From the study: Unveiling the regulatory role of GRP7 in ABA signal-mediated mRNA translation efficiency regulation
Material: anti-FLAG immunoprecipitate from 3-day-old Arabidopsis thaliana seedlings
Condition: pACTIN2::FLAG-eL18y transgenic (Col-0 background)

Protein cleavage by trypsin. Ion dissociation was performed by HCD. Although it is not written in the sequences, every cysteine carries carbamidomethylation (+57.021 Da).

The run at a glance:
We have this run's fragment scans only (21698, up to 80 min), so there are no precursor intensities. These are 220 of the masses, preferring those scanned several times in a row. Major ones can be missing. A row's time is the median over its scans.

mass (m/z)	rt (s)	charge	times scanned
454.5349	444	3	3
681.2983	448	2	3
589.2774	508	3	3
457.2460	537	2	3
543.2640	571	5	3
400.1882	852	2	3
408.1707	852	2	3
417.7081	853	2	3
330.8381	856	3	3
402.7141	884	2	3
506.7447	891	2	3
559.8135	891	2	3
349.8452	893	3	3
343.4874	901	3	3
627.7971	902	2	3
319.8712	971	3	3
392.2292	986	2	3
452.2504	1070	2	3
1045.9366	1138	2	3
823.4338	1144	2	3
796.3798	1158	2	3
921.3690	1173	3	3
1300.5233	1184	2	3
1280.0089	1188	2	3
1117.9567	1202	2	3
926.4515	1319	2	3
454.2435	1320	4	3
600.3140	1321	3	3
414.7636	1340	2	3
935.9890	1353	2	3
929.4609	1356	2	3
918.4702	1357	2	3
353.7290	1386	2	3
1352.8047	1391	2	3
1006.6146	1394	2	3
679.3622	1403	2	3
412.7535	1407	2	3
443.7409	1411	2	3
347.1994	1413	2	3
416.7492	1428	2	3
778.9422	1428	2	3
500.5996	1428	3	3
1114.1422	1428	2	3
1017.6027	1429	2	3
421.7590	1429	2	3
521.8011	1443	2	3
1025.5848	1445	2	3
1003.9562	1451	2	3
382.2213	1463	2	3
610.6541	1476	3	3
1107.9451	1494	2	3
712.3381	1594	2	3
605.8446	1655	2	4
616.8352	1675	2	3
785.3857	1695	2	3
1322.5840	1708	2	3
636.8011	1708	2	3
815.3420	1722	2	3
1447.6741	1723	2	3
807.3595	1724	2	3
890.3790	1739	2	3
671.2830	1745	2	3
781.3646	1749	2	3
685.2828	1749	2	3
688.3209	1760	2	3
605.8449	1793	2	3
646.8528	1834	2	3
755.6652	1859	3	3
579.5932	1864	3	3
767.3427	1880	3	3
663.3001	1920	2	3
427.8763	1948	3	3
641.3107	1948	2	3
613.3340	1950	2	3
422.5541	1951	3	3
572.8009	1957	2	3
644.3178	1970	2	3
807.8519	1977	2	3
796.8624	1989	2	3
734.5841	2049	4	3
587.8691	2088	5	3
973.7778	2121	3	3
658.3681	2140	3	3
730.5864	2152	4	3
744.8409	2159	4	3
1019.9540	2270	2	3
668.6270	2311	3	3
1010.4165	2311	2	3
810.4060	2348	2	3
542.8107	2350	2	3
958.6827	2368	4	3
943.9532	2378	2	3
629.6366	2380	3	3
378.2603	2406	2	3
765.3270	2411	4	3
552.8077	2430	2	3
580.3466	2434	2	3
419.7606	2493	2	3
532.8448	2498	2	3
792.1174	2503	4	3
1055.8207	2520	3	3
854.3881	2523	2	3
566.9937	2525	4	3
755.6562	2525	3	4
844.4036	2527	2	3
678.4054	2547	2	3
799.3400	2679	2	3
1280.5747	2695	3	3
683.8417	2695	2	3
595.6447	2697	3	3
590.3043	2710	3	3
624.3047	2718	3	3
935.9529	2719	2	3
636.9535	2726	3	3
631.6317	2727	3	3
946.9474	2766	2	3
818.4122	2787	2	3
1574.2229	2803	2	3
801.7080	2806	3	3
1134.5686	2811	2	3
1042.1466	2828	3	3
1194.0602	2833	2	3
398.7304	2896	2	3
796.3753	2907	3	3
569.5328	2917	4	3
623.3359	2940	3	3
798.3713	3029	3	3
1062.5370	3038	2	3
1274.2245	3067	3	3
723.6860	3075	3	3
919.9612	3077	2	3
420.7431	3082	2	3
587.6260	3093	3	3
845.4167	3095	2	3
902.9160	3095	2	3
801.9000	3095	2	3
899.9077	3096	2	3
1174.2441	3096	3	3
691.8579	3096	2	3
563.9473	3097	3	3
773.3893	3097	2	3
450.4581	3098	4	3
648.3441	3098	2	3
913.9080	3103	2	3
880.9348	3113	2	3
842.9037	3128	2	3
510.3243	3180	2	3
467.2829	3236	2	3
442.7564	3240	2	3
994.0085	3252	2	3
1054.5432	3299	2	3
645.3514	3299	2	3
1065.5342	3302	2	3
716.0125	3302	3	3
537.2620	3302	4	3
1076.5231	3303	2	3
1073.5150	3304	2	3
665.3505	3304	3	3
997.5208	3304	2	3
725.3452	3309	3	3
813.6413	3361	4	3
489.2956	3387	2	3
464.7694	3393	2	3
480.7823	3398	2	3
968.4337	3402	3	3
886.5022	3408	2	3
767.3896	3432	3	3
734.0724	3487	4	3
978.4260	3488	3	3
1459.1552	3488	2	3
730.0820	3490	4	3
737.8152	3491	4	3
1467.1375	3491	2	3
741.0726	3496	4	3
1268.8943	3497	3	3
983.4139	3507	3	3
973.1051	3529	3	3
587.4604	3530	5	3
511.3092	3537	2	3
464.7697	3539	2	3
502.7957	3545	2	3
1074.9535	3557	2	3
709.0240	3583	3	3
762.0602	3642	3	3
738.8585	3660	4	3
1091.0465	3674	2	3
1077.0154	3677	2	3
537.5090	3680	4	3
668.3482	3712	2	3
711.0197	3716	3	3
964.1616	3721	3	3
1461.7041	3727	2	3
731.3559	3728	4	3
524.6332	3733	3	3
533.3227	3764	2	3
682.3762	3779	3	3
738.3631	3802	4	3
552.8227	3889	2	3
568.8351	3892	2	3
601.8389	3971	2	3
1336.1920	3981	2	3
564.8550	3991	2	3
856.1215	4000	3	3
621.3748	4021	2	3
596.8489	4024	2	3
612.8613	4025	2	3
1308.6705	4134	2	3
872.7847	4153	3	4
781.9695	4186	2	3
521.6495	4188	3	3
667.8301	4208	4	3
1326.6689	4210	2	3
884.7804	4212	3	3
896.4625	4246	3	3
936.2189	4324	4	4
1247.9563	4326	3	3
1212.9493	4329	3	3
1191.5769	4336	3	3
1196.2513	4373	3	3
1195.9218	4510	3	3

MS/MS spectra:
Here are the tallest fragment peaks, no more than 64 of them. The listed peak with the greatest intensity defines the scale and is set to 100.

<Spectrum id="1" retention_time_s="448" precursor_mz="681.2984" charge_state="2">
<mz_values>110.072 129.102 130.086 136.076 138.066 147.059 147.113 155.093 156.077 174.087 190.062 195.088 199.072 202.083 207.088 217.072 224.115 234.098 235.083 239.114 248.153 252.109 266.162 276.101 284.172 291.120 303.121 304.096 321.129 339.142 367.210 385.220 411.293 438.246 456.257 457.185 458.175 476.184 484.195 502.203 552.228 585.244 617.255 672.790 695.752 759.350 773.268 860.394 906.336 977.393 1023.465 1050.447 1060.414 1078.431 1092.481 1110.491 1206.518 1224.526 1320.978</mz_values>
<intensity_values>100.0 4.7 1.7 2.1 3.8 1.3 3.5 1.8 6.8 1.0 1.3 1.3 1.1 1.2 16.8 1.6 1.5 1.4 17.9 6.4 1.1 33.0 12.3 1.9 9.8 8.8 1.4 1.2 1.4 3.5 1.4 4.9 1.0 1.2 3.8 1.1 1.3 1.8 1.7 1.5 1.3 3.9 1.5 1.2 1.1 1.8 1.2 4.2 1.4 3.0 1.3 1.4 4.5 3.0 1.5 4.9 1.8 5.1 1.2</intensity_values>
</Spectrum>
Ions assigned: 147.113 is y(1) +K, 284.172 is y(2) +H, 385.220 is y(3) +T, 456.257 is y(4) +A, 759.350 is y(6) +CE[+14.0157], 860.394 is y(7) +T, 1023.465 is y(8) +Y, 1110.491 is y(9) +S, 1224.526 is y(10) +N, 252.109 is b(2) +HN, 339.142 is b(3) +S, 502.203 is b(4) +Y, 906.336 is b(7) +TCE[+14.0157], 1078.431 is b(9) +AT, 129.102 is y(1)-18, 130.086 is y(1)-17, 266.162 is y(2)-18, 367.210 is y(3)-18, 438.246 is y(4)-18, 1092.481 is y(9)-18, 1206.518 is y(10)-18, 234.098 is b(2)-18, 235.083 is b(2)-17, 321.129 is b(3)-18, 484.195 is b(4)-18, 585.244 is b(5)-18, 1060.414 is b(9)-18, 224.115 is a(2), 672.790 is prec-17^2, 174.087 is int(NS-28), 202.083 is int(NS), 239.114 is int(TH), 276.101 is int(CE[+14.0157]-28), 304.096 is int(CE[+14.0157]), 476.184 is int(TCE[+14.0157]A), 110.072 is imm H, 136.076 is imm Y
Peptide matches:
#1 HNSYTCE[+14.0157]ATHK	90%

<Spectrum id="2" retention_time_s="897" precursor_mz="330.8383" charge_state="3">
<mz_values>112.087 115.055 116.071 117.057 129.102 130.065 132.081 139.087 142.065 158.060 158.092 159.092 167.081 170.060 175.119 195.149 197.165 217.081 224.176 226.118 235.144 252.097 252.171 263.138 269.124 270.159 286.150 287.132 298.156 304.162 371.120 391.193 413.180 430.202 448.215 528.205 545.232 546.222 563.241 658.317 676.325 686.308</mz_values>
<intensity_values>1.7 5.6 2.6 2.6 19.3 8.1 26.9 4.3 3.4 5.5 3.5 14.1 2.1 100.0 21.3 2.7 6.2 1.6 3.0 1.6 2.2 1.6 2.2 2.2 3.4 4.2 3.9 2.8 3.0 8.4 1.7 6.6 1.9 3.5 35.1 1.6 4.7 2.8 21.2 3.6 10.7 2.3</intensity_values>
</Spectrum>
Ions assigned: 175.119 is y(1) +R, 304.162 is y(2) +E, 391.193 is y(3) +S, 448.215 is y(4) +G, 563.241 is y(5) +D, 676.325 is y(6) +I, 158.092 is b(2)^2 +WK, 286.150 is y(2)-18, 287.132 is y(2)-17, 430.202 is y(4)-18, 545.232 is y(5)-18, 658.317 is y(6)-18, 298.156 is b(2)-17, 112.087 is imm R-17, 159.092 is imm W
Peptide matches:
#1 WKIDGSER	99%

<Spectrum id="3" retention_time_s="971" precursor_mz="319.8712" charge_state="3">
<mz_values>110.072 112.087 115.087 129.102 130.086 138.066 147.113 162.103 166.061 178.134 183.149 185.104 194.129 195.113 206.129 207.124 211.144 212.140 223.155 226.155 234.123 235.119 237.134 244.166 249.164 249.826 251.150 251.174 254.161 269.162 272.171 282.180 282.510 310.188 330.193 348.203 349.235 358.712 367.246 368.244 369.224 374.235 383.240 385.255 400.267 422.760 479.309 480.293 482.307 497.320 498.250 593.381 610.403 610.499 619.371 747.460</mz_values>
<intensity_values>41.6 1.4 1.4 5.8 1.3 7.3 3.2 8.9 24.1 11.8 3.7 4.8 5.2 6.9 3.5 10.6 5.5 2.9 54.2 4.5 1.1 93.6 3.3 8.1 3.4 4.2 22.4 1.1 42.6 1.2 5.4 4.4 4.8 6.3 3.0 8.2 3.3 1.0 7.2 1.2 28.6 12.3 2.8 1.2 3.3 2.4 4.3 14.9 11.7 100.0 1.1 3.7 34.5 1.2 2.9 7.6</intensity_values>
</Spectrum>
Ions assigned: 147.113 is y(1) +K, 244.166 is y(2) +P, 400.267 is y(3) +R, 497.320 is y(4) +P, 249.164 is y(4)^2, 610.403 is y(5) +I, 747.460 is y(6) +H, 374.235 is y(6)^2, 249.826 is y(6)^3, 422.760 is y(7)^2 +P, 211.144 is b(2) +LP, 348.203 is b(3) +H, 129.102 is y(1)-18, 130.086 is y(1)-17, 226.155 is y(2)-18, 383.240 is y(3)-17, 479.309 is y(4)-18, 480.293 is y(4)-17, 593.381 is y(5)-17, 330.193 is b(3)-18, 183.149 is a(2), 367.246 is int(IPR), 110.072 is imm H, 112.087 is imm R-17
Peptide matches:
#1 LPHIPRPK	99%
Source protein: Large ribosomal subunit protein uL1z (RPL10AA, Q8VZB9) (or a close relative)

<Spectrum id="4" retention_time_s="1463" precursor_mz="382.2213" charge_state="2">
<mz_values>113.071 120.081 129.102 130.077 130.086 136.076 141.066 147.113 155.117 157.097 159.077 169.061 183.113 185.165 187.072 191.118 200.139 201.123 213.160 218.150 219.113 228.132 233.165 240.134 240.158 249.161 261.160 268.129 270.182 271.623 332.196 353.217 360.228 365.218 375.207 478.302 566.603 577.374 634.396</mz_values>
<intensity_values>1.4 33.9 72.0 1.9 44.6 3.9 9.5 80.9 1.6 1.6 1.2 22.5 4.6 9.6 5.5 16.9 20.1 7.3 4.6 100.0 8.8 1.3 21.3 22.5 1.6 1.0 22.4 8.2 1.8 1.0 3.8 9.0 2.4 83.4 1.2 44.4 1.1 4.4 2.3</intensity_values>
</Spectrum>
Ions assigned: 147.113 is y(1) +K, 218.150 is y(2) +A, 365.218 is y(3) +F, 478.302 is y(4) +L, 577.374 is y(5) +V, 634.396 is y(6) +G, 187.072 is b(2) +EG, 129.102 is y(1)-18, 130.086 is y(1)-17, 200.139 is y(2)-18, 201.123 is y(2)-17, 169.061 is b(2)-18, 268.129 is b(3)-18, 159.077 is a(2), 157.097 is int(GV), 185.165 is int(VL-28), 191.118 is int(FA-28), 213.160 is int(VL), 219.113 is int(FA), 233.165 is int(LF-28), 261.160 is int(LF), 270.182 is int(GVL), 332.196 is int(LFA), 360.228 is int(VLF), 120.081 is imm F
Peptide matches:
#1 EGVLFAK	99%
Source protein: Small ribosomal subunit protein eS10y (RPS10B, Q9FFS8)

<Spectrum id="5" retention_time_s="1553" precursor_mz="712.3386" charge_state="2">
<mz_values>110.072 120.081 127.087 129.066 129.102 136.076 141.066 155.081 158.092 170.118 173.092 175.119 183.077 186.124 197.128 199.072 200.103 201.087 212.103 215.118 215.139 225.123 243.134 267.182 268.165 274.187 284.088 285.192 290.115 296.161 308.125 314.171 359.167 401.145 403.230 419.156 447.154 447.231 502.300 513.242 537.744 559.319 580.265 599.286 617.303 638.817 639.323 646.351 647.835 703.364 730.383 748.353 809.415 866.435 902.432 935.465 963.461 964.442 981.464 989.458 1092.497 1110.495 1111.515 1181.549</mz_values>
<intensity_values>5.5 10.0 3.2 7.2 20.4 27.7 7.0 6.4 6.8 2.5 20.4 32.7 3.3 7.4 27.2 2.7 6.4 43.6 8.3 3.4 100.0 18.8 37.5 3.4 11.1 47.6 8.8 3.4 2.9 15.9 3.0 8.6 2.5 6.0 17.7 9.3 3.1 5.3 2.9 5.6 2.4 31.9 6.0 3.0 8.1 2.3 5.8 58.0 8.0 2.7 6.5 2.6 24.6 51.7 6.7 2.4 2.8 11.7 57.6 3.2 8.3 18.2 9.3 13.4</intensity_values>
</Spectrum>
Ions assigned: 175.119 is y(1) +R, 274.187 is y(2) +V, 403.230 is y(3) +E, 502.300 is y(4) +V, 559.319 is y(5) +G, 646.351 is y(6) +S, 809.415 is y(7) +Y, 866.435 is y(8) +G, 981.464 is y(9) +D, 1181.549 is y(11) +AE, 243.134 is b(2) +EL, 314.171 is b(3) +A, 158.092 is y(1)-17, 963.461 is y(9)-18, 964.442 is y(9)-17, 1092.497 is y(10)-18, 638.817 is y(12)-18^2, 225.123 is b(2)-18, 296.161 is b(3)-18, 215.139 is a(2), 173.092 is int(AE-28), 183.077 is int(AE-18), 201.087 is int(AE), 290.115 is int(GYS-18), 308.125 is int(GYS), 136.076 is imm Y
Peptide matches:
#1 ELAEDGYSGVEVR	99%
Source protein: Small ribosomal subunit protein uS3z (RPS3A, Q9SIP7) (or a close relative)

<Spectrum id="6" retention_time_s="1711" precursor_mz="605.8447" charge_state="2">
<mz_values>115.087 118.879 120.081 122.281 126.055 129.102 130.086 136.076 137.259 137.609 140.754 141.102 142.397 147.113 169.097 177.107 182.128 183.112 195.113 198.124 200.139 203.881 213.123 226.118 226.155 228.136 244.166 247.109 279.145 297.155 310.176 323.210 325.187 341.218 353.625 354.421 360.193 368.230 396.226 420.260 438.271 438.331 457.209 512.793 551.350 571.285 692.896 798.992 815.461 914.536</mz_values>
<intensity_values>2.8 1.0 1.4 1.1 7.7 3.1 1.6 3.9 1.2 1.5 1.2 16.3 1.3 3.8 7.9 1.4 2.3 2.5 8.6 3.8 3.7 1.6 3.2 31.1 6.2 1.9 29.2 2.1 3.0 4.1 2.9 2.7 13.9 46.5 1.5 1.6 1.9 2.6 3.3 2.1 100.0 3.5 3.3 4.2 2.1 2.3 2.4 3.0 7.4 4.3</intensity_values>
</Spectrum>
Ions assigned: 147.113 is y(1) +K, 244.166 is y(2) +P, 341.218 is y(3) +P, 438.271 is y(4) +P, 551.350 is y(5) +I, 815.461 is y(7) +YT, 914.536 is y(8) +V, 169.097 is b(2) +AP, 297.155 is b(3) +Q, 396.226 is b(4) +V, 129.102 is y(1)-18, 130.086 is y(1)-17, 226.155 is y(2)-18, 323.210 is y(3)-18, 420.260 is y(4)-18, 512.793 is y(9)-18^2, 279.145 is b(3)-18, 141.102 is a(2), 368.230 is a(4), 195.113 is int(PP), 198.124 is int(PQ-28), 200.139 is int(QV-28), 226.118 is int(PQ), 228.136 is int(QV), 325.187 is int(PQV), 136.076 is imm Y
Peptide matches:
#1 APQVYTIPPPK	99%

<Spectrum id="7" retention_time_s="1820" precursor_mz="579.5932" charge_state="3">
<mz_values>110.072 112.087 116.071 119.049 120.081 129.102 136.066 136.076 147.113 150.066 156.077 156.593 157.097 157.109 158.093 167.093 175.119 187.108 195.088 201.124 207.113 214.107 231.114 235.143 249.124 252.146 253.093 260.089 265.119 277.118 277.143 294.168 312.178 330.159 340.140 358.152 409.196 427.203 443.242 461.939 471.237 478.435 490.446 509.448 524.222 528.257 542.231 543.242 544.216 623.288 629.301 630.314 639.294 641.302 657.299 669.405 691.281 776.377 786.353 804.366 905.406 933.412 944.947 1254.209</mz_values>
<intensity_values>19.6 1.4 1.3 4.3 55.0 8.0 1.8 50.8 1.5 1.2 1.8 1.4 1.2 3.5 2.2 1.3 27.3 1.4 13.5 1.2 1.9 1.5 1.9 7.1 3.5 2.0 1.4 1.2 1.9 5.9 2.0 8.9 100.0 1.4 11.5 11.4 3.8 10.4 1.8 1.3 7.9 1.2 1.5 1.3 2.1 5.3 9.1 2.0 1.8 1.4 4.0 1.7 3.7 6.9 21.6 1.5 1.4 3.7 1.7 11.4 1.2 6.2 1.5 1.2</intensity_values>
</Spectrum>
Ions assigned: 175.119 is y(1) +R, 312.178 is y(2) +H, 156.593 is y(2)^2, 427.203 is y(3) +D, 214.107 is y(3)^2, 542.231 is y(4) +D, 641.302 is y(5) +V, 195.088 is b(2) +HG, 358.152 is b(3) +Y, 471.237 is b(4) +I, 528.257 is b(5) +G, 657.299 is b(6) +E, 804.366 is b(7) +F, 933.412 is b(8) +E, 157.109 is y(1)-18, 158.093 is y(1)-17, 294.168 is y(2)-18, 409.196 is y(3)-18, 524.222 is y(4)-18, 623.288 is y(5)-18, 340.140 is b(3)-18, 639.294 is b(6)-18, 786.353 is b(7)-18, 167.093 is a(2), 330.159 is a(3), 443.242 is a(4), 629.301 is a(6), 776.377 is a(7), 249.124 is int(EF-28), 253.093 is int(DH), 277.118 is int(EF), 110.072 is imm H, 112.087 is imm R-17, 120.081 is imm F, 136.076 is imm Y
Peptide matches:
#1 HGYIGEFEYVDDHR	99%
Source protein: Small ribosomal subunit protein uS8z/uS8w (RPS15AA, P42798) (or a close relative)

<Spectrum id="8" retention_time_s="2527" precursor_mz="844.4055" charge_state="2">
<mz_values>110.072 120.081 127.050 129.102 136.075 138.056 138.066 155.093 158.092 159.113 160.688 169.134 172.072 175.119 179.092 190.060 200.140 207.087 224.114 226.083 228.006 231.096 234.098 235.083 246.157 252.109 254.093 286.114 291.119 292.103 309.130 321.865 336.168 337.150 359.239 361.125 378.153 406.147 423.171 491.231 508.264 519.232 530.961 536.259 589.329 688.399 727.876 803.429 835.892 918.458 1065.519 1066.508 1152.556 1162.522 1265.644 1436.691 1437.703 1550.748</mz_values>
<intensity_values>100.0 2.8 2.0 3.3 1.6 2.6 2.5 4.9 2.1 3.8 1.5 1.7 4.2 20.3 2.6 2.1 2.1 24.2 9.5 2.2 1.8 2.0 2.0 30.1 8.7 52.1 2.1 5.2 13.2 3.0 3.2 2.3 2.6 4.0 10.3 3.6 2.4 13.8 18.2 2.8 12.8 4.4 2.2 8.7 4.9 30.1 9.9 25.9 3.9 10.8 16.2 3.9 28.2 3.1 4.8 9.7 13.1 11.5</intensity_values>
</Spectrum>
Ions assigned: 175.119 is y(1) +R, 246.157 is y(2) +A, 359.239 is y(3) +I, 589.329 is y(5) +TE, 688.399 is y(6) +V, 803.429 is y(7) +D, 918.458 is y(8) +D, 1065.519 is y(9) +F, 1152.556 is y(10) +S, 1265.644 is y(11) +I, 1436.691 is y(13) +GN, 1550.748 is y(14) +N, 252.109 is b(2) +HN, 309.130 is b(3) +G, 423.171 is b(4) +N, 536.259 is b(5) +I, 158.092 is y(1)-17, 234.098 is b(2)-18, 235.083 is b(2)-17, 291.119 is b(3)-18, 292.103 is b(3)-17, 406.147 is b(4)-17, 519.232 is b(5)-17, 224.114 is a(2), 508.264 is a(5), 835.892 is prec-17^2, 172.072 is int(NG), 231.096 is int(TE), 286.114 is int(NGN), 110.072 is imm H, 120.081 is imm F, 1437.703 is y(13) isotope
Peptide matches:
#1 HNGNISFDDVTEIAR	99%
Source protein: Large ribosomal subunit protein uL11z (RPL12A, P50883) (or a close relative)

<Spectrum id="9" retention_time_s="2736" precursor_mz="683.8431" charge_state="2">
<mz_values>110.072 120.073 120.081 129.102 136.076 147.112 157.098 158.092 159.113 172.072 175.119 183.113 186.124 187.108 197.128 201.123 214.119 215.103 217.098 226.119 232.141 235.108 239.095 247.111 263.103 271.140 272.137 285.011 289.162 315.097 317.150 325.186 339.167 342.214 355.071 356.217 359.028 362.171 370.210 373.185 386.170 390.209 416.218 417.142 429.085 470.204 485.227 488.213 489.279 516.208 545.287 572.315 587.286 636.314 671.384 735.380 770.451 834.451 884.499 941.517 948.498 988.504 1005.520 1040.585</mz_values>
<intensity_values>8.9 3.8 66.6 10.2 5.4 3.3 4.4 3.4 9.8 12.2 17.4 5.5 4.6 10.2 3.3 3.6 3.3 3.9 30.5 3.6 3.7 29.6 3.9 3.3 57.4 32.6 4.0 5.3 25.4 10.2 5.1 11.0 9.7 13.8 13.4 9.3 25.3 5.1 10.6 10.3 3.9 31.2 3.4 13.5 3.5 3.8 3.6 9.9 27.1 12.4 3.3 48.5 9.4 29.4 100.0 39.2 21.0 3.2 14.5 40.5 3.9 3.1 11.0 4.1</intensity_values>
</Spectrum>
Ions assigned: 175.119 is y(1) +R, 232.141 is y(2) +G, 289.162 is y(3) +G, 390.209 is y(4) +T, 489.279 is y(5) +V, 636.314 is y(6) +M[+15.9949], 735.380 is y(7) +V, 834.451 is y(8) +V, 948.498 is y(9) +N, 1005.520 is y(10) +G, 263.103 is b(2) +FD, 362.171 is b(3) +V, 158.092 is y(1)-17, 272.137 is y(3)-17, 373.185 is y(4)-17, 572.315 is y(6)-64, 671.384 is y(7)-64, 770.451 is y(8)-64, 884.499 is y(9)-64, 941.517 is y(10)-64, 988.504 is y(10)-17, 1040.585 is y(11)-64, 516.208 is b(5)-17, 235.108 is a(2), 129.102 is int(VG-28), 157.098 is int(VG), 172.072 is int(GN), 183.113 is int(VT-18), 186.124 is int(NV-28), 187.108 is int(DV-28), 201.123 is int(VT), 214.119 is int(NV), 215.103 is int(DV), 247.111 is int(VM[+15.9949]), 271.140 is int(VGN), 370.210 is int(VGNV), 386.170 is int(DVGN), 120.081 is imm F
Peptide matches:
#1 FDVGNVVM[+15.9949]VTGGR	99%
Source protein: Small ribosomal subunit protein eS4z (RPS4A, Q93VH9) (or a close relative)

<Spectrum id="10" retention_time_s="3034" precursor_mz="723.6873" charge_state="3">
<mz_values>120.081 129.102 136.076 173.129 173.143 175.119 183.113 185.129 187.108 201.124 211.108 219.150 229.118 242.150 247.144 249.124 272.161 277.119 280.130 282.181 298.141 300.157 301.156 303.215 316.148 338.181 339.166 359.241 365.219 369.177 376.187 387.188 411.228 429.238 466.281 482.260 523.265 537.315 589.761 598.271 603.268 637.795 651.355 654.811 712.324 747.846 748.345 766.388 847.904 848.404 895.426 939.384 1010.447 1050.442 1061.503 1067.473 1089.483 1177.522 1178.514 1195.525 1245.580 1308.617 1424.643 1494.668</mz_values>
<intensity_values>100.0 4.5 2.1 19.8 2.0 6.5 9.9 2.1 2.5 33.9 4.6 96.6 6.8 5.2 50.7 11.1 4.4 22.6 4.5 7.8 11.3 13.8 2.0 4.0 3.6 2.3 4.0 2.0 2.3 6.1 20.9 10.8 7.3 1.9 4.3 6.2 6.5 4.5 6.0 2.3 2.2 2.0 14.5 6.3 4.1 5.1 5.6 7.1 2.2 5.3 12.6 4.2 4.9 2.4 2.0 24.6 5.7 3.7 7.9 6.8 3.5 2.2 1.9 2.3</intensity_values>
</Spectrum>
Ions assigned: 303.215 is y(2) +RK, 466.281 is y(3) +Y, 537.315 is y(4) +A, 651.355 is y(5) +N, 766.388 is y(6) +D, 895.426 is y(7) +E, 1010.447 is y(8) +D, 1067.473 is y(9) +G, 1195.525 is y(10) +Q, 598.271 is y(10)^2, 1308.617 is y(11) +L, 654.811 is y(11)^2, 712.324 is y(12)^2 +D, 1494.668 is y(13) +A, 747.846 is y(13)^2, 847.904 is y(15)^2 +SL, 247.144 is b(2) +VF, 376.187 is b(3) +E, 129.102 is y(1)-18, 1050.442 is y(9)-17, 1177.522 is y(10)-18, 1178.514 is y(10)-17, 589.761 is y(10)-17^2, 219.150 is a(2), 173.129 is int(SL-28), 183.113 is int(SL-18), 185.129 is int(LA), 187.108 is int(VS), 201.124 is int(SL), 211.108 is int(EV-18), 229.118 is int(EV), 242.150 is int(LQ), 249.124 is int(FE-28), 272.161 is int(SLA), 277.119 is int(FE), 298.141 is int(EVS-18), 300.157 is int(LAD), 316.148 is int(EVS), 387.188 is int(SLAD), 429.238 is int(EVSL), 120.081 is imm F, 136.076 is imm Y, 748.345 is y(13)^2 isotope
Peptide matches:
#1 VFEVSLADLQGDEDNAYRK	99%
Source protein: Small ribosomal subunit protein eS1z (RPS3AA, Q9CAV0)

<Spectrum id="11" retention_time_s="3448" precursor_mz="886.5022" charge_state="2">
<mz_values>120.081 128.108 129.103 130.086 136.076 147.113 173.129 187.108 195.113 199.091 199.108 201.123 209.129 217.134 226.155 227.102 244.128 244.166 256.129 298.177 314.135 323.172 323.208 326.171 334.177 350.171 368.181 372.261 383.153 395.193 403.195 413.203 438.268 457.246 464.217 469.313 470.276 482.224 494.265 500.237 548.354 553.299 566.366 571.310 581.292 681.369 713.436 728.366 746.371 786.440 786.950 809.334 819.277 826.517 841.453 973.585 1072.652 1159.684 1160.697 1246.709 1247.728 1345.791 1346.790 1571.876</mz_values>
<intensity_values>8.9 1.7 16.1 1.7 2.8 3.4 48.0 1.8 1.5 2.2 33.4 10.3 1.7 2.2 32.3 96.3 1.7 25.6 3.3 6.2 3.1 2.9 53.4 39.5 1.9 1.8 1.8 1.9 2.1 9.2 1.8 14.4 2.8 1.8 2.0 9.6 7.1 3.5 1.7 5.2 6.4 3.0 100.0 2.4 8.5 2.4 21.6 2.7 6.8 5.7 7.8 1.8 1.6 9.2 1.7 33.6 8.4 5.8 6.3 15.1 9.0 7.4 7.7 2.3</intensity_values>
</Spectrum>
Ions assigned: 147.113 is y(1) +K, 244.166 is y(2) +P, 372.261 is y(3) +K, 469.313 is y(4) +P, 566.366 is y(5) +P, 713.436 is y(6) +F, 826.517 is y(7) +I, 973.585 is y(8) +F, 1072.652 is y(9) +V, 1159.684 is y(10) +S, 1246.709 is y(11) +S, 1345.791 is y(12) +V, 1571.876 is y(14) +PE, 786.440 is y(14)^2, 201.123 is b(2) +TV, 298.177 is b(3) +P, 129.103 is y(1)-18, 130.086 is y(1)-17, 226.155 is y(2)-18, 173.129 is a(2), 187.108 is int(VS), 195.113 is int(PP), 199.108 is int(PE-28), 227.102 is int(PE), 323.208 is int(PPK), 326.171 is int(VPE), 334.177 is int(SVF), 413.203 is int(PEVS), 470.276 is int(FPPK), 500.237 is int(PEVSS), 120.081 is imm F, 1160.697 is y(10) isotope, 1346.790 is y(12) isotope
Peptide matches:
#1 TVPEVSSVFIFPPKPK	99%

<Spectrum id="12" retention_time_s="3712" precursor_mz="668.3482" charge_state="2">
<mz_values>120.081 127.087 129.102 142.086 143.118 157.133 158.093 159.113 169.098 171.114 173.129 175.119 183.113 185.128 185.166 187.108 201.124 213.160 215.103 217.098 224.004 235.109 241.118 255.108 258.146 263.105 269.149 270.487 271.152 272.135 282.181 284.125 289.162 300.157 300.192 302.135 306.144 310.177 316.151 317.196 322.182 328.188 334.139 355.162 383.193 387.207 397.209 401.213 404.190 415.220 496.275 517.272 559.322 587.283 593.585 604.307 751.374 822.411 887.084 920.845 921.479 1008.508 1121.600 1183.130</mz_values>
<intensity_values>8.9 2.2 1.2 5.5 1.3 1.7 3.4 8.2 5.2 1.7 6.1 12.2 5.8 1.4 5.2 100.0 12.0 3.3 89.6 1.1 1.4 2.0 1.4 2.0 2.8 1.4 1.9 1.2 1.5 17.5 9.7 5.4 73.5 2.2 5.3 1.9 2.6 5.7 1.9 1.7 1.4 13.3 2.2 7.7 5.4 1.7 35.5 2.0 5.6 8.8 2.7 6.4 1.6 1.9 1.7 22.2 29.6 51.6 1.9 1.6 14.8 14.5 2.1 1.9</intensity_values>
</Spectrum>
Ions assigned: 175.119 is y(1) +R, 289.162 is y(2) +N, 404.190 is y(3) +D, 517.272 is y(4) +L, 604.307 is y(5) +S, 751.374 is y(6) +F, 822.411 is y(7) +A, 921.479 is y(8) +V, 1008.508 is y(9) +S, 1121.600 is y(10) +L, 215.103 is b(2) +DV, 328.188 is b(3) +L, 415.220 is b(4) +S, 158.093 is y(1)-17, 271.152 is y(2)-18, 272.135 is y(2)-17, 587.283 is y(5)-17, 310.177 is b(3)-18, 397.209 is b(4)-18, 496.275 is b(5)-18, 187.108 is a(2), 300.192 is a(3), 143.118 is int(VA-28), 171.114 is int(VA), 173.129 is int(LS-28), 183.113 is int(LS-18), 185.166 is int(VL-28), 201.124 is int(LS), 213.160 is int(VL), 217.098 is int(FS-18), 235.109 is int(FS), 258.146 is int(SVA), 306.144 is int(AFS), 316.151 is int(SLD), 120.081 is imm F
Peptide matches:
#1 DVLSVAFSLDNR	99%
Source protein: Small ribosomal subunit protein RACK1z (RACK1A, O24456)

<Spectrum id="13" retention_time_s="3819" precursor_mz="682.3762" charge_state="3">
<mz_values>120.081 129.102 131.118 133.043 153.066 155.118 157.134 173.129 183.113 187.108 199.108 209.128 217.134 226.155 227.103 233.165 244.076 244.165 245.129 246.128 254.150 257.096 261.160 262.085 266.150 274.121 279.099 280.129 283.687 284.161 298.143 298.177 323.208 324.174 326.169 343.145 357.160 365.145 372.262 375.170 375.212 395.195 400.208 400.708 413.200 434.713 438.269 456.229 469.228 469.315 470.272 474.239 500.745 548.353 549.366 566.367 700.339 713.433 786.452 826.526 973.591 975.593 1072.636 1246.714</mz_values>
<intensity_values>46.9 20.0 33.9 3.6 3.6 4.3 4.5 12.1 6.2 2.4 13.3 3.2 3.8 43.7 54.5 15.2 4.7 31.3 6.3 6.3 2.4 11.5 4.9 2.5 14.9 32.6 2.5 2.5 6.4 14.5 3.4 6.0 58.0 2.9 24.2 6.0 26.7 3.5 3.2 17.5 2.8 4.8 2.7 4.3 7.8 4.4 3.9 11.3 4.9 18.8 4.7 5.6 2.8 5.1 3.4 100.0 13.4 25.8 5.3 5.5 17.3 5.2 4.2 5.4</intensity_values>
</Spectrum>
Relative to scan 11, the neutral mass is about 273.12 Da heavier. Shared peaks include scan 11's y(4), y(5), y(6), y(7), y(8), y(9), y(11) and y(14)^2. Moved by the same mass: scan 11's b(2) to 474.239 (b(4) here).
Ions assigned: 244.165 is y(2) +PK, 372.262 is y(3) +K, 469.315 is y(4) +P, 566.367 is y(5) +P, 283.687 is y(5)^2, 713.433 is y(6) +F, 826.526 is y(7) +I, 973.591 is y(8) +F, 1072.636 is y(9) +V, 1246.714 is y(11) +SS, 786.452 is y(14)^2 +PEV, 274.121 is b(2) +IC, 375.170 is b(3) +T, 474.239 is b(4) +V, 700.339 is b(6) +PE, 129.102 is y(1)-18, 226.155 is y(2)-18, 357.160 is b(3)-18, 456.229 is b(4)-18, 246.128 is a(2), 187.108 is int(VS), 199.108 is int(PE-28), 217.134 is int(FP-28), 227.103 is int(PE), 233.165 is int(FI-28), 244.076 is int(CT-18), 245.129 is int(FP), 261.160 is int(FI), 262.085 is int(CT), 298.177 is int(TVP), 323.208 is int(PPK), 326.169 is int(VPE), 120.081 is imm F, 133.043 is imm C(cam)
Peptide matches:
#1 ICTVPEVSSVFIFPPKPK	99%

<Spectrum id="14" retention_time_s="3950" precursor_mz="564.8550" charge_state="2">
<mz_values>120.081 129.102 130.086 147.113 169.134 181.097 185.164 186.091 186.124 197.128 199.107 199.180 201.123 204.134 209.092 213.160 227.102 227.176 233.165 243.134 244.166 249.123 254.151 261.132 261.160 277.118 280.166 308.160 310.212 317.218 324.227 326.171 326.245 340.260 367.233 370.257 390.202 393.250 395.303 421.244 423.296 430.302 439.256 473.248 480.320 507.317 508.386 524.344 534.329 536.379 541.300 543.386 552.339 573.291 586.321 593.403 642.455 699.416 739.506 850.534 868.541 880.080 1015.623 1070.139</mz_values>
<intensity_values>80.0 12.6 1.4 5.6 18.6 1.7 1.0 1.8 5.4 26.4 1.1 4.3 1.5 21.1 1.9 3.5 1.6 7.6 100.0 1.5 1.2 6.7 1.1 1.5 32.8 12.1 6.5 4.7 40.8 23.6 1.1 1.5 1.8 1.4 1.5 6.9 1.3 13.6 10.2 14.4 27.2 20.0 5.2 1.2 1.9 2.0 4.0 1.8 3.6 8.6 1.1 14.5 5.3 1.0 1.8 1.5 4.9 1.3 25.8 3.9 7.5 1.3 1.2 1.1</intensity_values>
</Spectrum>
Ions assigned: 147.113 is y(1) +K, 204.134 is y(2) +G, 317.218 is y(3) +L, 430.302 is y(4) +L, 543.386 is y(5) +L, 642.455 is y(6) +V, 739.506 is y(7) +P, 370.257 is y(7)^2, 868.541 is y(8) +E, 1015.623 is y(9) +F, 261.160 is b(2) +IF, 390.202 is b(3) +E, 586.321 is b(5) +PV, 129.102 is y(1)-18, 130.086 is y(1)-17, 186.124 is y(2)-18, 850.534 is y(8)-18, 233.165 is a(2), 169.134 is int(PV-28), 185.164 is int(VL-28), 197.128 is int(PV), 199.107 is int(EP-28), 199.180 is int(LL-28), 209.092 is int(EP-18), 213.160 is int(VL), 227.102 is int(EP), 227.176 is int(LL), 249.123 is int(FE-28), 277.118 is int(FE), 308.160 is int(EPV-18), 310.212 is int(PVL), 326.171 is int(EPV), 326.245 is int(VLL), 340.260 is int(LLL), 423.296 is int(PVLL), 439.256 is int(EPVL), 536.379 is int(PVLLL), 593.403 is int(PVLLLG), 120.081 is imm F
Peptide matches:
#1 IFEPVLLLGK	99%
Source protein: Small ribosomal subunit protein uS9x (RPS16C, Q42340) (or a close relative)

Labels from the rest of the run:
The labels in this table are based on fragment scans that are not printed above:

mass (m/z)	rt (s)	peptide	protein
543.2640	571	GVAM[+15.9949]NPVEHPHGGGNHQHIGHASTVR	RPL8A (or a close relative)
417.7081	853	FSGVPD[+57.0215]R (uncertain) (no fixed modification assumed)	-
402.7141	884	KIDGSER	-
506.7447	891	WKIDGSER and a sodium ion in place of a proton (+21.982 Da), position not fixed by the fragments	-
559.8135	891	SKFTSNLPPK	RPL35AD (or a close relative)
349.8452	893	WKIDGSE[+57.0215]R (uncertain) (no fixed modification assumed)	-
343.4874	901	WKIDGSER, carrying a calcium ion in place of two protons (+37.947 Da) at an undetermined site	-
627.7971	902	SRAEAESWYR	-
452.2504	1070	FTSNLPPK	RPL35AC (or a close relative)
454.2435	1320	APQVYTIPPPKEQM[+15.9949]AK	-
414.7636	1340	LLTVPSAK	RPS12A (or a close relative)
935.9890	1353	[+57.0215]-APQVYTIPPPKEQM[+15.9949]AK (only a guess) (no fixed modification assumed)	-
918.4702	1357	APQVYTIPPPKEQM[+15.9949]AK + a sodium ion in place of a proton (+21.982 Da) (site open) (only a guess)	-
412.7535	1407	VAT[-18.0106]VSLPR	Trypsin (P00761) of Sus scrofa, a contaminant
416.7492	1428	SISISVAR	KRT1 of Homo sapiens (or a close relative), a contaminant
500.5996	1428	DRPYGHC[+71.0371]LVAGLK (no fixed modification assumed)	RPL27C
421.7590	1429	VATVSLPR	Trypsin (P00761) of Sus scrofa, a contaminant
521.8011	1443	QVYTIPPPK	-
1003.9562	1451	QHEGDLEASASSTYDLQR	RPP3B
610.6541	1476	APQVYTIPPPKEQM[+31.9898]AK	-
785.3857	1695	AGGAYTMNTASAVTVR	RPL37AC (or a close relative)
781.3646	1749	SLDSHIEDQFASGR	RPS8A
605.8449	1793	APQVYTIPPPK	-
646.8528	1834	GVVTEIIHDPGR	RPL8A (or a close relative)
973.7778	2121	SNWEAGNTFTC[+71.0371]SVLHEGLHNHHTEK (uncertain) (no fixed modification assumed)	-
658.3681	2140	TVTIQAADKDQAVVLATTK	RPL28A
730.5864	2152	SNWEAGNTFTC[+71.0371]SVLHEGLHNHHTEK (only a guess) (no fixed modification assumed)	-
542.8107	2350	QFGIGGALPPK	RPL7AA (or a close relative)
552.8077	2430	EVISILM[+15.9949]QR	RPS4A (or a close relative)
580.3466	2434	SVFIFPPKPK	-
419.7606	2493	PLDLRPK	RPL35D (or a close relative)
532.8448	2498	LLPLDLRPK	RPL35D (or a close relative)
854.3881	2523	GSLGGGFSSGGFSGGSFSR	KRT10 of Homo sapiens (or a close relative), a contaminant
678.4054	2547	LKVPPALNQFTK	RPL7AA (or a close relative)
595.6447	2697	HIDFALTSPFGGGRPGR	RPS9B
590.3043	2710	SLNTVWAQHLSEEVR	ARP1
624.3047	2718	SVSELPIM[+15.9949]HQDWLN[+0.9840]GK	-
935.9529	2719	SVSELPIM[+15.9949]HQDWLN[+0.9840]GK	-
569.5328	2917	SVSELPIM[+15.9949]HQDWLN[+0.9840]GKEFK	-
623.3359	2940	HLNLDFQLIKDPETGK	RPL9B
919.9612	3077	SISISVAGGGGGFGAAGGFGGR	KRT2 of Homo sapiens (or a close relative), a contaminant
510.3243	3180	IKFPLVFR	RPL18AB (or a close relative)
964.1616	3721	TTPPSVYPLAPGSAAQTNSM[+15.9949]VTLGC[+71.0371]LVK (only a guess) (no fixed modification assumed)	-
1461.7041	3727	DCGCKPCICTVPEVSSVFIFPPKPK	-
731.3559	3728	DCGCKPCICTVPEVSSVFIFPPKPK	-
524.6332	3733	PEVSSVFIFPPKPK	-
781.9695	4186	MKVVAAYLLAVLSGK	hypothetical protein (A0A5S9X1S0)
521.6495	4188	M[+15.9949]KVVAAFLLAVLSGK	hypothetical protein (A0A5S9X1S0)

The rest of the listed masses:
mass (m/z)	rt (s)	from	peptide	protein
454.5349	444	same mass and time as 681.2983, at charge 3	HNSYTCE[+14.0157]ATHK	-
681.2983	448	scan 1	HNSYTCE[+14.0157]ATHK	-
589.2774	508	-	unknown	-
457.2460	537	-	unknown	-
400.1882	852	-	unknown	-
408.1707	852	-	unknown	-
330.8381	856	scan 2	WKIDGSER	-
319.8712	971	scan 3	LPHIPRPK	RPL10AA (or a close relative)
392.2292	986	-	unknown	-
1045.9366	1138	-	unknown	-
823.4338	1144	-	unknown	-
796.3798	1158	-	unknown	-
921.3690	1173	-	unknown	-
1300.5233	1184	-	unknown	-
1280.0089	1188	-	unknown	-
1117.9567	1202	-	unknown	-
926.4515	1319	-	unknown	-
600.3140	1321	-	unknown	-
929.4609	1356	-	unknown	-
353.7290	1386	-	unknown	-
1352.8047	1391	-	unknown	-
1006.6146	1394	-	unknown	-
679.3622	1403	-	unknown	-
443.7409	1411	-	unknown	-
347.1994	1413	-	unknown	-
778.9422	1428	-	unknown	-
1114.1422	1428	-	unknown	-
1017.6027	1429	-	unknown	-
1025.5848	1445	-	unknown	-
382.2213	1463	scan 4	EGVLFAK	RPS10B
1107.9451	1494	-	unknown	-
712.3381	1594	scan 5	ELAEDGYSGVEVR	RPS3A (or a close relative)
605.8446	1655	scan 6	APQVYTIPPPK	-
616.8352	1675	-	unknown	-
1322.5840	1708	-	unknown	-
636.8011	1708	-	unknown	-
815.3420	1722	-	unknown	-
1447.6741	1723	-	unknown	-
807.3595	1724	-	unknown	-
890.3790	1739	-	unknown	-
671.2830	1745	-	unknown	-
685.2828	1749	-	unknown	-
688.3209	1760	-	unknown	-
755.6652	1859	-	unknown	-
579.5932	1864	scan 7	HGYIGEFEYVDDHR	RPS15AA (or a close relative)
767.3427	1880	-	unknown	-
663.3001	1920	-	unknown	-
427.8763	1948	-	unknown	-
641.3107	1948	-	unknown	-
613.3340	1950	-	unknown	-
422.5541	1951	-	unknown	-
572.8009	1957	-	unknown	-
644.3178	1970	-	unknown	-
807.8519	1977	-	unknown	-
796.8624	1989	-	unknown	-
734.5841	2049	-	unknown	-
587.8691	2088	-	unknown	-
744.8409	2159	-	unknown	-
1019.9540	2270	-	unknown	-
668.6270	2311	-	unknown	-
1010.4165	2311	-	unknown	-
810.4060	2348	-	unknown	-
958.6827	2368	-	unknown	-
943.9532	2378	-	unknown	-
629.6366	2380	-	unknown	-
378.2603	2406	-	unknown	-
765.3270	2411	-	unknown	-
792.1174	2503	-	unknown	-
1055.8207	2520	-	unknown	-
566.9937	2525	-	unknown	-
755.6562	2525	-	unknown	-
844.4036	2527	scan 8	HNGNISFDDVTEIAR	RPL12A (or a close relative)
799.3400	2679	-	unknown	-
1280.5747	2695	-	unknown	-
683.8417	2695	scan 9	FDVGNVVM[+15.9949]VTGGR	RPS4A (or a close relative)
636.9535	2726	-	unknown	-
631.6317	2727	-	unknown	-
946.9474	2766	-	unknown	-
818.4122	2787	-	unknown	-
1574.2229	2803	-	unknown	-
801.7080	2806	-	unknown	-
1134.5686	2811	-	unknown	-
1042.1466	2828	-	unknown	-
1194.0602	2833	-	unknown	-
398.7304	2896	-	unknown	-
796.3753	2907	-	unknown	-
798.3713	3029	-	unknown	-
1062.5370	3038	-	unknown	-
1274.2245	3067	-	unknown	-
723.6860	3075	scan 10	VFEVSLADLQGDEDNAYRK	RPS3AA
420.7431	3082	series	likely an ethoxylated polymer, in a series 44.026 Da apart in neutral mass	-
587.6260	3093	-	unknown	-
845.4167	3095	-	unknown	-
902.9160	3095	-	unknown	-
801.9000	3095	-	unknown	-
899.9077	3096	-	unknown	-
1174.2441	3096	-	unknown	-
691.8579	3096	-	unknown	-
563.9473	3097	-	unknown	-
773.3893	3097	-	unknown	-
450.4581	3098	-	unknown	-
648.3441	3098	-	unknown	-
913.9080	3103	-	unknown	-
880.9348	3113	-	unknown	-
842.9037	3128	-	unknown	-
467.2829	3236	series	likely an ethoxylated polymer, in a series 44.026 Da apart in neutral mass	-
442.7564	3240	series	likely an ethoxylated polymer, in a series 44.026 Da apart in neutral mass	-
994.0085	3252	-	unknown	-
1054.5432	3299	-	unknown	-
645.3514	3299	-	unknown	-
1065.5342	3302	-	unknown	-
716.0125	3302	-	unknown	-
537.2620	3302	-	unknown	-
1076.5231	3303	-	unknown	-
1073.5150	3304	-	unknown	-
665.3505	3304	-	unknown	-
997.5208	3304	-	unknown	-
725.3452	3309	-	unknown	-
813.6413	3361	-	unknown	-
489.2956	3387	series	likely an ethoxylated polymer, in a series 44.026 Da apart in neutral mass	-
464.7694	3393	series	likely an ethoxylated polymer, in a series 44.026 Da apart in neutral mass	-
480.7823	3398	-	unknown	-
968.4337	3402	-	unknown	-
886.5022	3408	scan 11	TVPEVSSVFIFPPKPK	-
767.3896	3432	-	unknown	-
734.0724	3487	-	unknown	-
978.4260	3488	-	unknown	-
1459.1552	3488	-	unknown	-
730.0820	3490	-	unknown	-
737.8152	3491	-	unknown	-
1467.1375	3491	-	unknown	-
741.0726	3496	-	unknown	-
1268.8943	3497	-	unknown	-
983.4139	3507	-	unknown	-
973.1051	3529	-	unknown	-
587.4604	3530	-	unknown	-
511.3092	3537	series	likely an ethoxylated polymer, in a series 44.026 Da apart in neutral mass	-
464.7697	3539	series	likely an ethoxylated polymer, in a series 44.026 Da apart in neutral mass	-
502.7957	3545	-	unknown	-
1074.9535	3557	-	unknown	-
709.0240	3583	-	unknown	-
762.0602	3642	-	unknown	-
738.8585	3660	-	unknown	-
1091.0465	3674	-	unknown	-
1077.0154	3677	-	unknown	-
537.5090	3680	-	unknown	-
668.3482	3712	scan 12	DVLSVAFSLDNR	RACK1A
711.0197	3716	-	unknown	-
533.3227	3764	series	likely an ethoxylated polymer, in a series 44.026 Da apart in neutral mass	-
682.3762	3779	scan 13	ICTVPEVSSVFIFPPKPK	-
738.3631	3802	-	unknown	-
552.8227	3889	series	likely an ethoxylated polymer, in a series 44.026 Da apart in neutral mass	-
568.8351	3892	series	likely an ethoxylated polymer, in a series 44.026 Da apart in neutral mass	-
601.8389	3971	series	likely an ethoxylated polymer, in a series 44.026 Da apart in neutral mass	-
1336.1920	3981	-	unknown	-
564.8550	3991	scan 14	IFEPVLLLGK	RPS16C (or a close relative)
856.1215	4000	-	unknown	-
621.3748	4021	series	likely an ethoxylated polymer, in a series 44.026 Da apart in neutral mass	-
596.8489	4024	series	likely an ethoxylated polymer, in a series 44.026 Da apart in neutral mass	-
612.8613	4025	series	likely an ethoxylated polymer, in a series 44.026 Da apart in neutral mass	-
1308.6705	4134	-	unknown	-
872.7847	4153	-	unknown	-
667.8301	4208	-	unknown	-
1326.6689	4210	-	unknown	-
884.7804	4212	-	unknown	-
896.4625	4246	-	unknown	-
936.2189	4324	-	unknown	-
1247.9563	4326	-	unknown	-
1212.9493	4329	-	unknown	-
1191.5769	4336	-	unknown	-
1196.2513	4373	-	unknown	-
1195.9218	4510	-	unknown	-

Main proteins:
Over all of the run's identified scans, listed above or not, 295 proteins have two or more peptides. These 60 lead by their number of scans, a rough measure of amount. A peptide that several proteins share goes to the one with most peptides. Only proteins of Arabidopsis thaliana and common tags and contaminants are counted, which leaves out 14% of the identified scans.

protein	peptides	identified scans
Keratin, type II cytoskeletal 2 epidermal (KRT2, P35908, Homo sapiens), a common contaminant	51	102
Keratin, type II cytoskeletal 1 (KRT1, P04264, Homo sapiens), a common contaminant	43	102
Large ribosomal subunit protein uL3z (ARP1, P17094)	35	102
Keratin, type I cytoskeletal 10 (KRT10, P13645, Homo sapiens), a common contaminant	46	99
Large ribosomal subunit protein uL4y (RPL4D, P49691)	29	80
Keratin, type I cytoskeletal 9 (KRT9, P35527, Homo sapiens), a common contaminant	36	79
Small ribosomal subunit protein eS4z (RPS4A, Q93VH9) (or a close relative)	28	71
Large ribosomal subunit protein uL18z (RPL5A, Q8LBI1)	26	66
Large ribosomal subunit protein uL10y (RPP0B, Q42112)	27	65
Large ribosomal subunit protein uL6z/uL6y (RPL9B, P49209)	18	64
Large ribosomal subunit protein eL6y (RPL6B, Q9C9C6) (or a close relative)	34	59
Large ribosomal subunit protein uL2z (RPL8A, P46286)	23	59
Large ribosomal subunit protein eL8z (RPL7AA, P49692)	18	59
Trypsin (P00761, Sus scrofa), a common contaminant	12	56
Large ribosomal subunit protein eL18y (RPL18B, P42791)	20	53
Large ribosomal subunit protein eL13z (RPL13B, P41127)	25	50
Small ribosomal subunit protein eS6y (RPS6B, P51430)	19	49
Small ribosomal subunit protein uS5y/uS5u/uS5v (RPS2B, Q93VB8) (or a close relative)	18	49
Small ribosomal subunit protein uS2z (RPSaA, Q08682)	15	49
Small ribosomal subunit protein eS8z (RPS8A, Q93VG5)	17	48
Large ribosomal subunit protein uL30y (RPL7B, P60040)	26	45
Small ribosomal subunit protein eS1z (RPS3AA, Q9CAV0)	23	45
hypothetical protein (AT9943_LOCUS7855, A0A5S9X1S0)	15	45
Small ribosomal subunit protein uS3z (RPS3A, Q9SIP7)	23	43
Large ribosomal subunit protein eL20y (RPL18AB, P51418)	18	43
Large ribosomal subunit protein eL14y (RPL14B, Q9T043)	14	41
Small ribosomal subunit protein uS4z (RPS9B, Q9LXG1)	17	40
Nitrilase 1 (NIT1, P32961)	18	39
Small ribosomal subunit protein uS17z (RPS11A, P16181)	16	38
Large ribosomal subunit protein eL32y (RPL32B, Q9FHG2)	12	37
Large ribosomal subunit protein uL23z (RPL23AA, Q8LD46) (or a close relative)	13	35
Fructose-bisphosphate aldolase 8, cytosolic (FBA8, Q9LF98)	23	34
Small ribosomal subunit protein RACK1z (RACK1A, O24456)	17	34
Large ribosomal subunit protein uL14x/uL14z/uL14y (RPL23A, P49690)	12	34
Large ribosomal subunit protein eL27x (RPL27C, P51419)	12	34
Large ribosomal subunit protein eL22z (RPL22B, Q9M9W1)	14	33
Small ribosomal subunit protein uS13z/uS13y/uS13x (RPS18A, P34788)	13	31
Large ribosomal subunit protein uL1z (RPL10AA, Q8VZB9)	12	31
Large ribosomal subunit protein uL24z (RPL26A, P51414)	11	31
Keratin, type I cytoskeletal 14 (KRT14, P02533, Homo sapiens), a common contaminant	22	30
Ribulose bisphosphate carboxylase large chain (rbcL, O03042)	17	30
Large ribosomal subunit protein uL5z (RPL11A, P42795) (or a close relative)	15	30
Small ribosomal subunit protein uS11z (RPS14A, Q9SIH0)	11	30
Small ribosomal subunit protein uS9z (RPS16A, Q9SK22)	11	29
Small ribosomal subunit protein uS7z (RPS5A, Q9ZUT9)	11	29
Large ribosomal subunit protein uL16x (RPL10C, Q93W22)	17	28
Large ribosomal subunit protein eL6z (RPL6A, Q9FZ76)	17	28
Keratin, type II cytoskeletal 5 (KRT5, P13647, Homo sapiens), a common contaminant	21	27
Small ribosomal subunit protein eS7y (RPS7B, Q9M885)	19	27
Small ribosomal subunit protein uS15z (RPS13A, P59223)	14	27
Large ribosomal subunit protein eL19x (RPL19A, Q9SRX2)	14	27
Large ribosomal subunit protein uL29w (RPL35D, Q9LZ41)	13	26
Large ribosomal subunit protein uL22z (RPL17A, Q93VI3)	12	26
Small ribosomal subunit protein uS19u (RPS15A, Q08112)	7	26
Small ribosomal subunit protein eS7z (RPS7A, Q9C514)	15	25
Large ribosomal subunit protein eL21z/eL21y (RPL21A, Q43291) (or a close relative)	12	25
Small ribosomal subunit protein eS17z (RPS17A, P49205) (or a close relative)	12	25
12S seed storage protein CRC (CRC, Q96318)	18	24
Large ribosomal subunit protein uL13z (RPL13AA, Q9SFU1)	12	24
Small ribosomal subunit protein eS19z (RPS19A, Q9SGA6)	11	24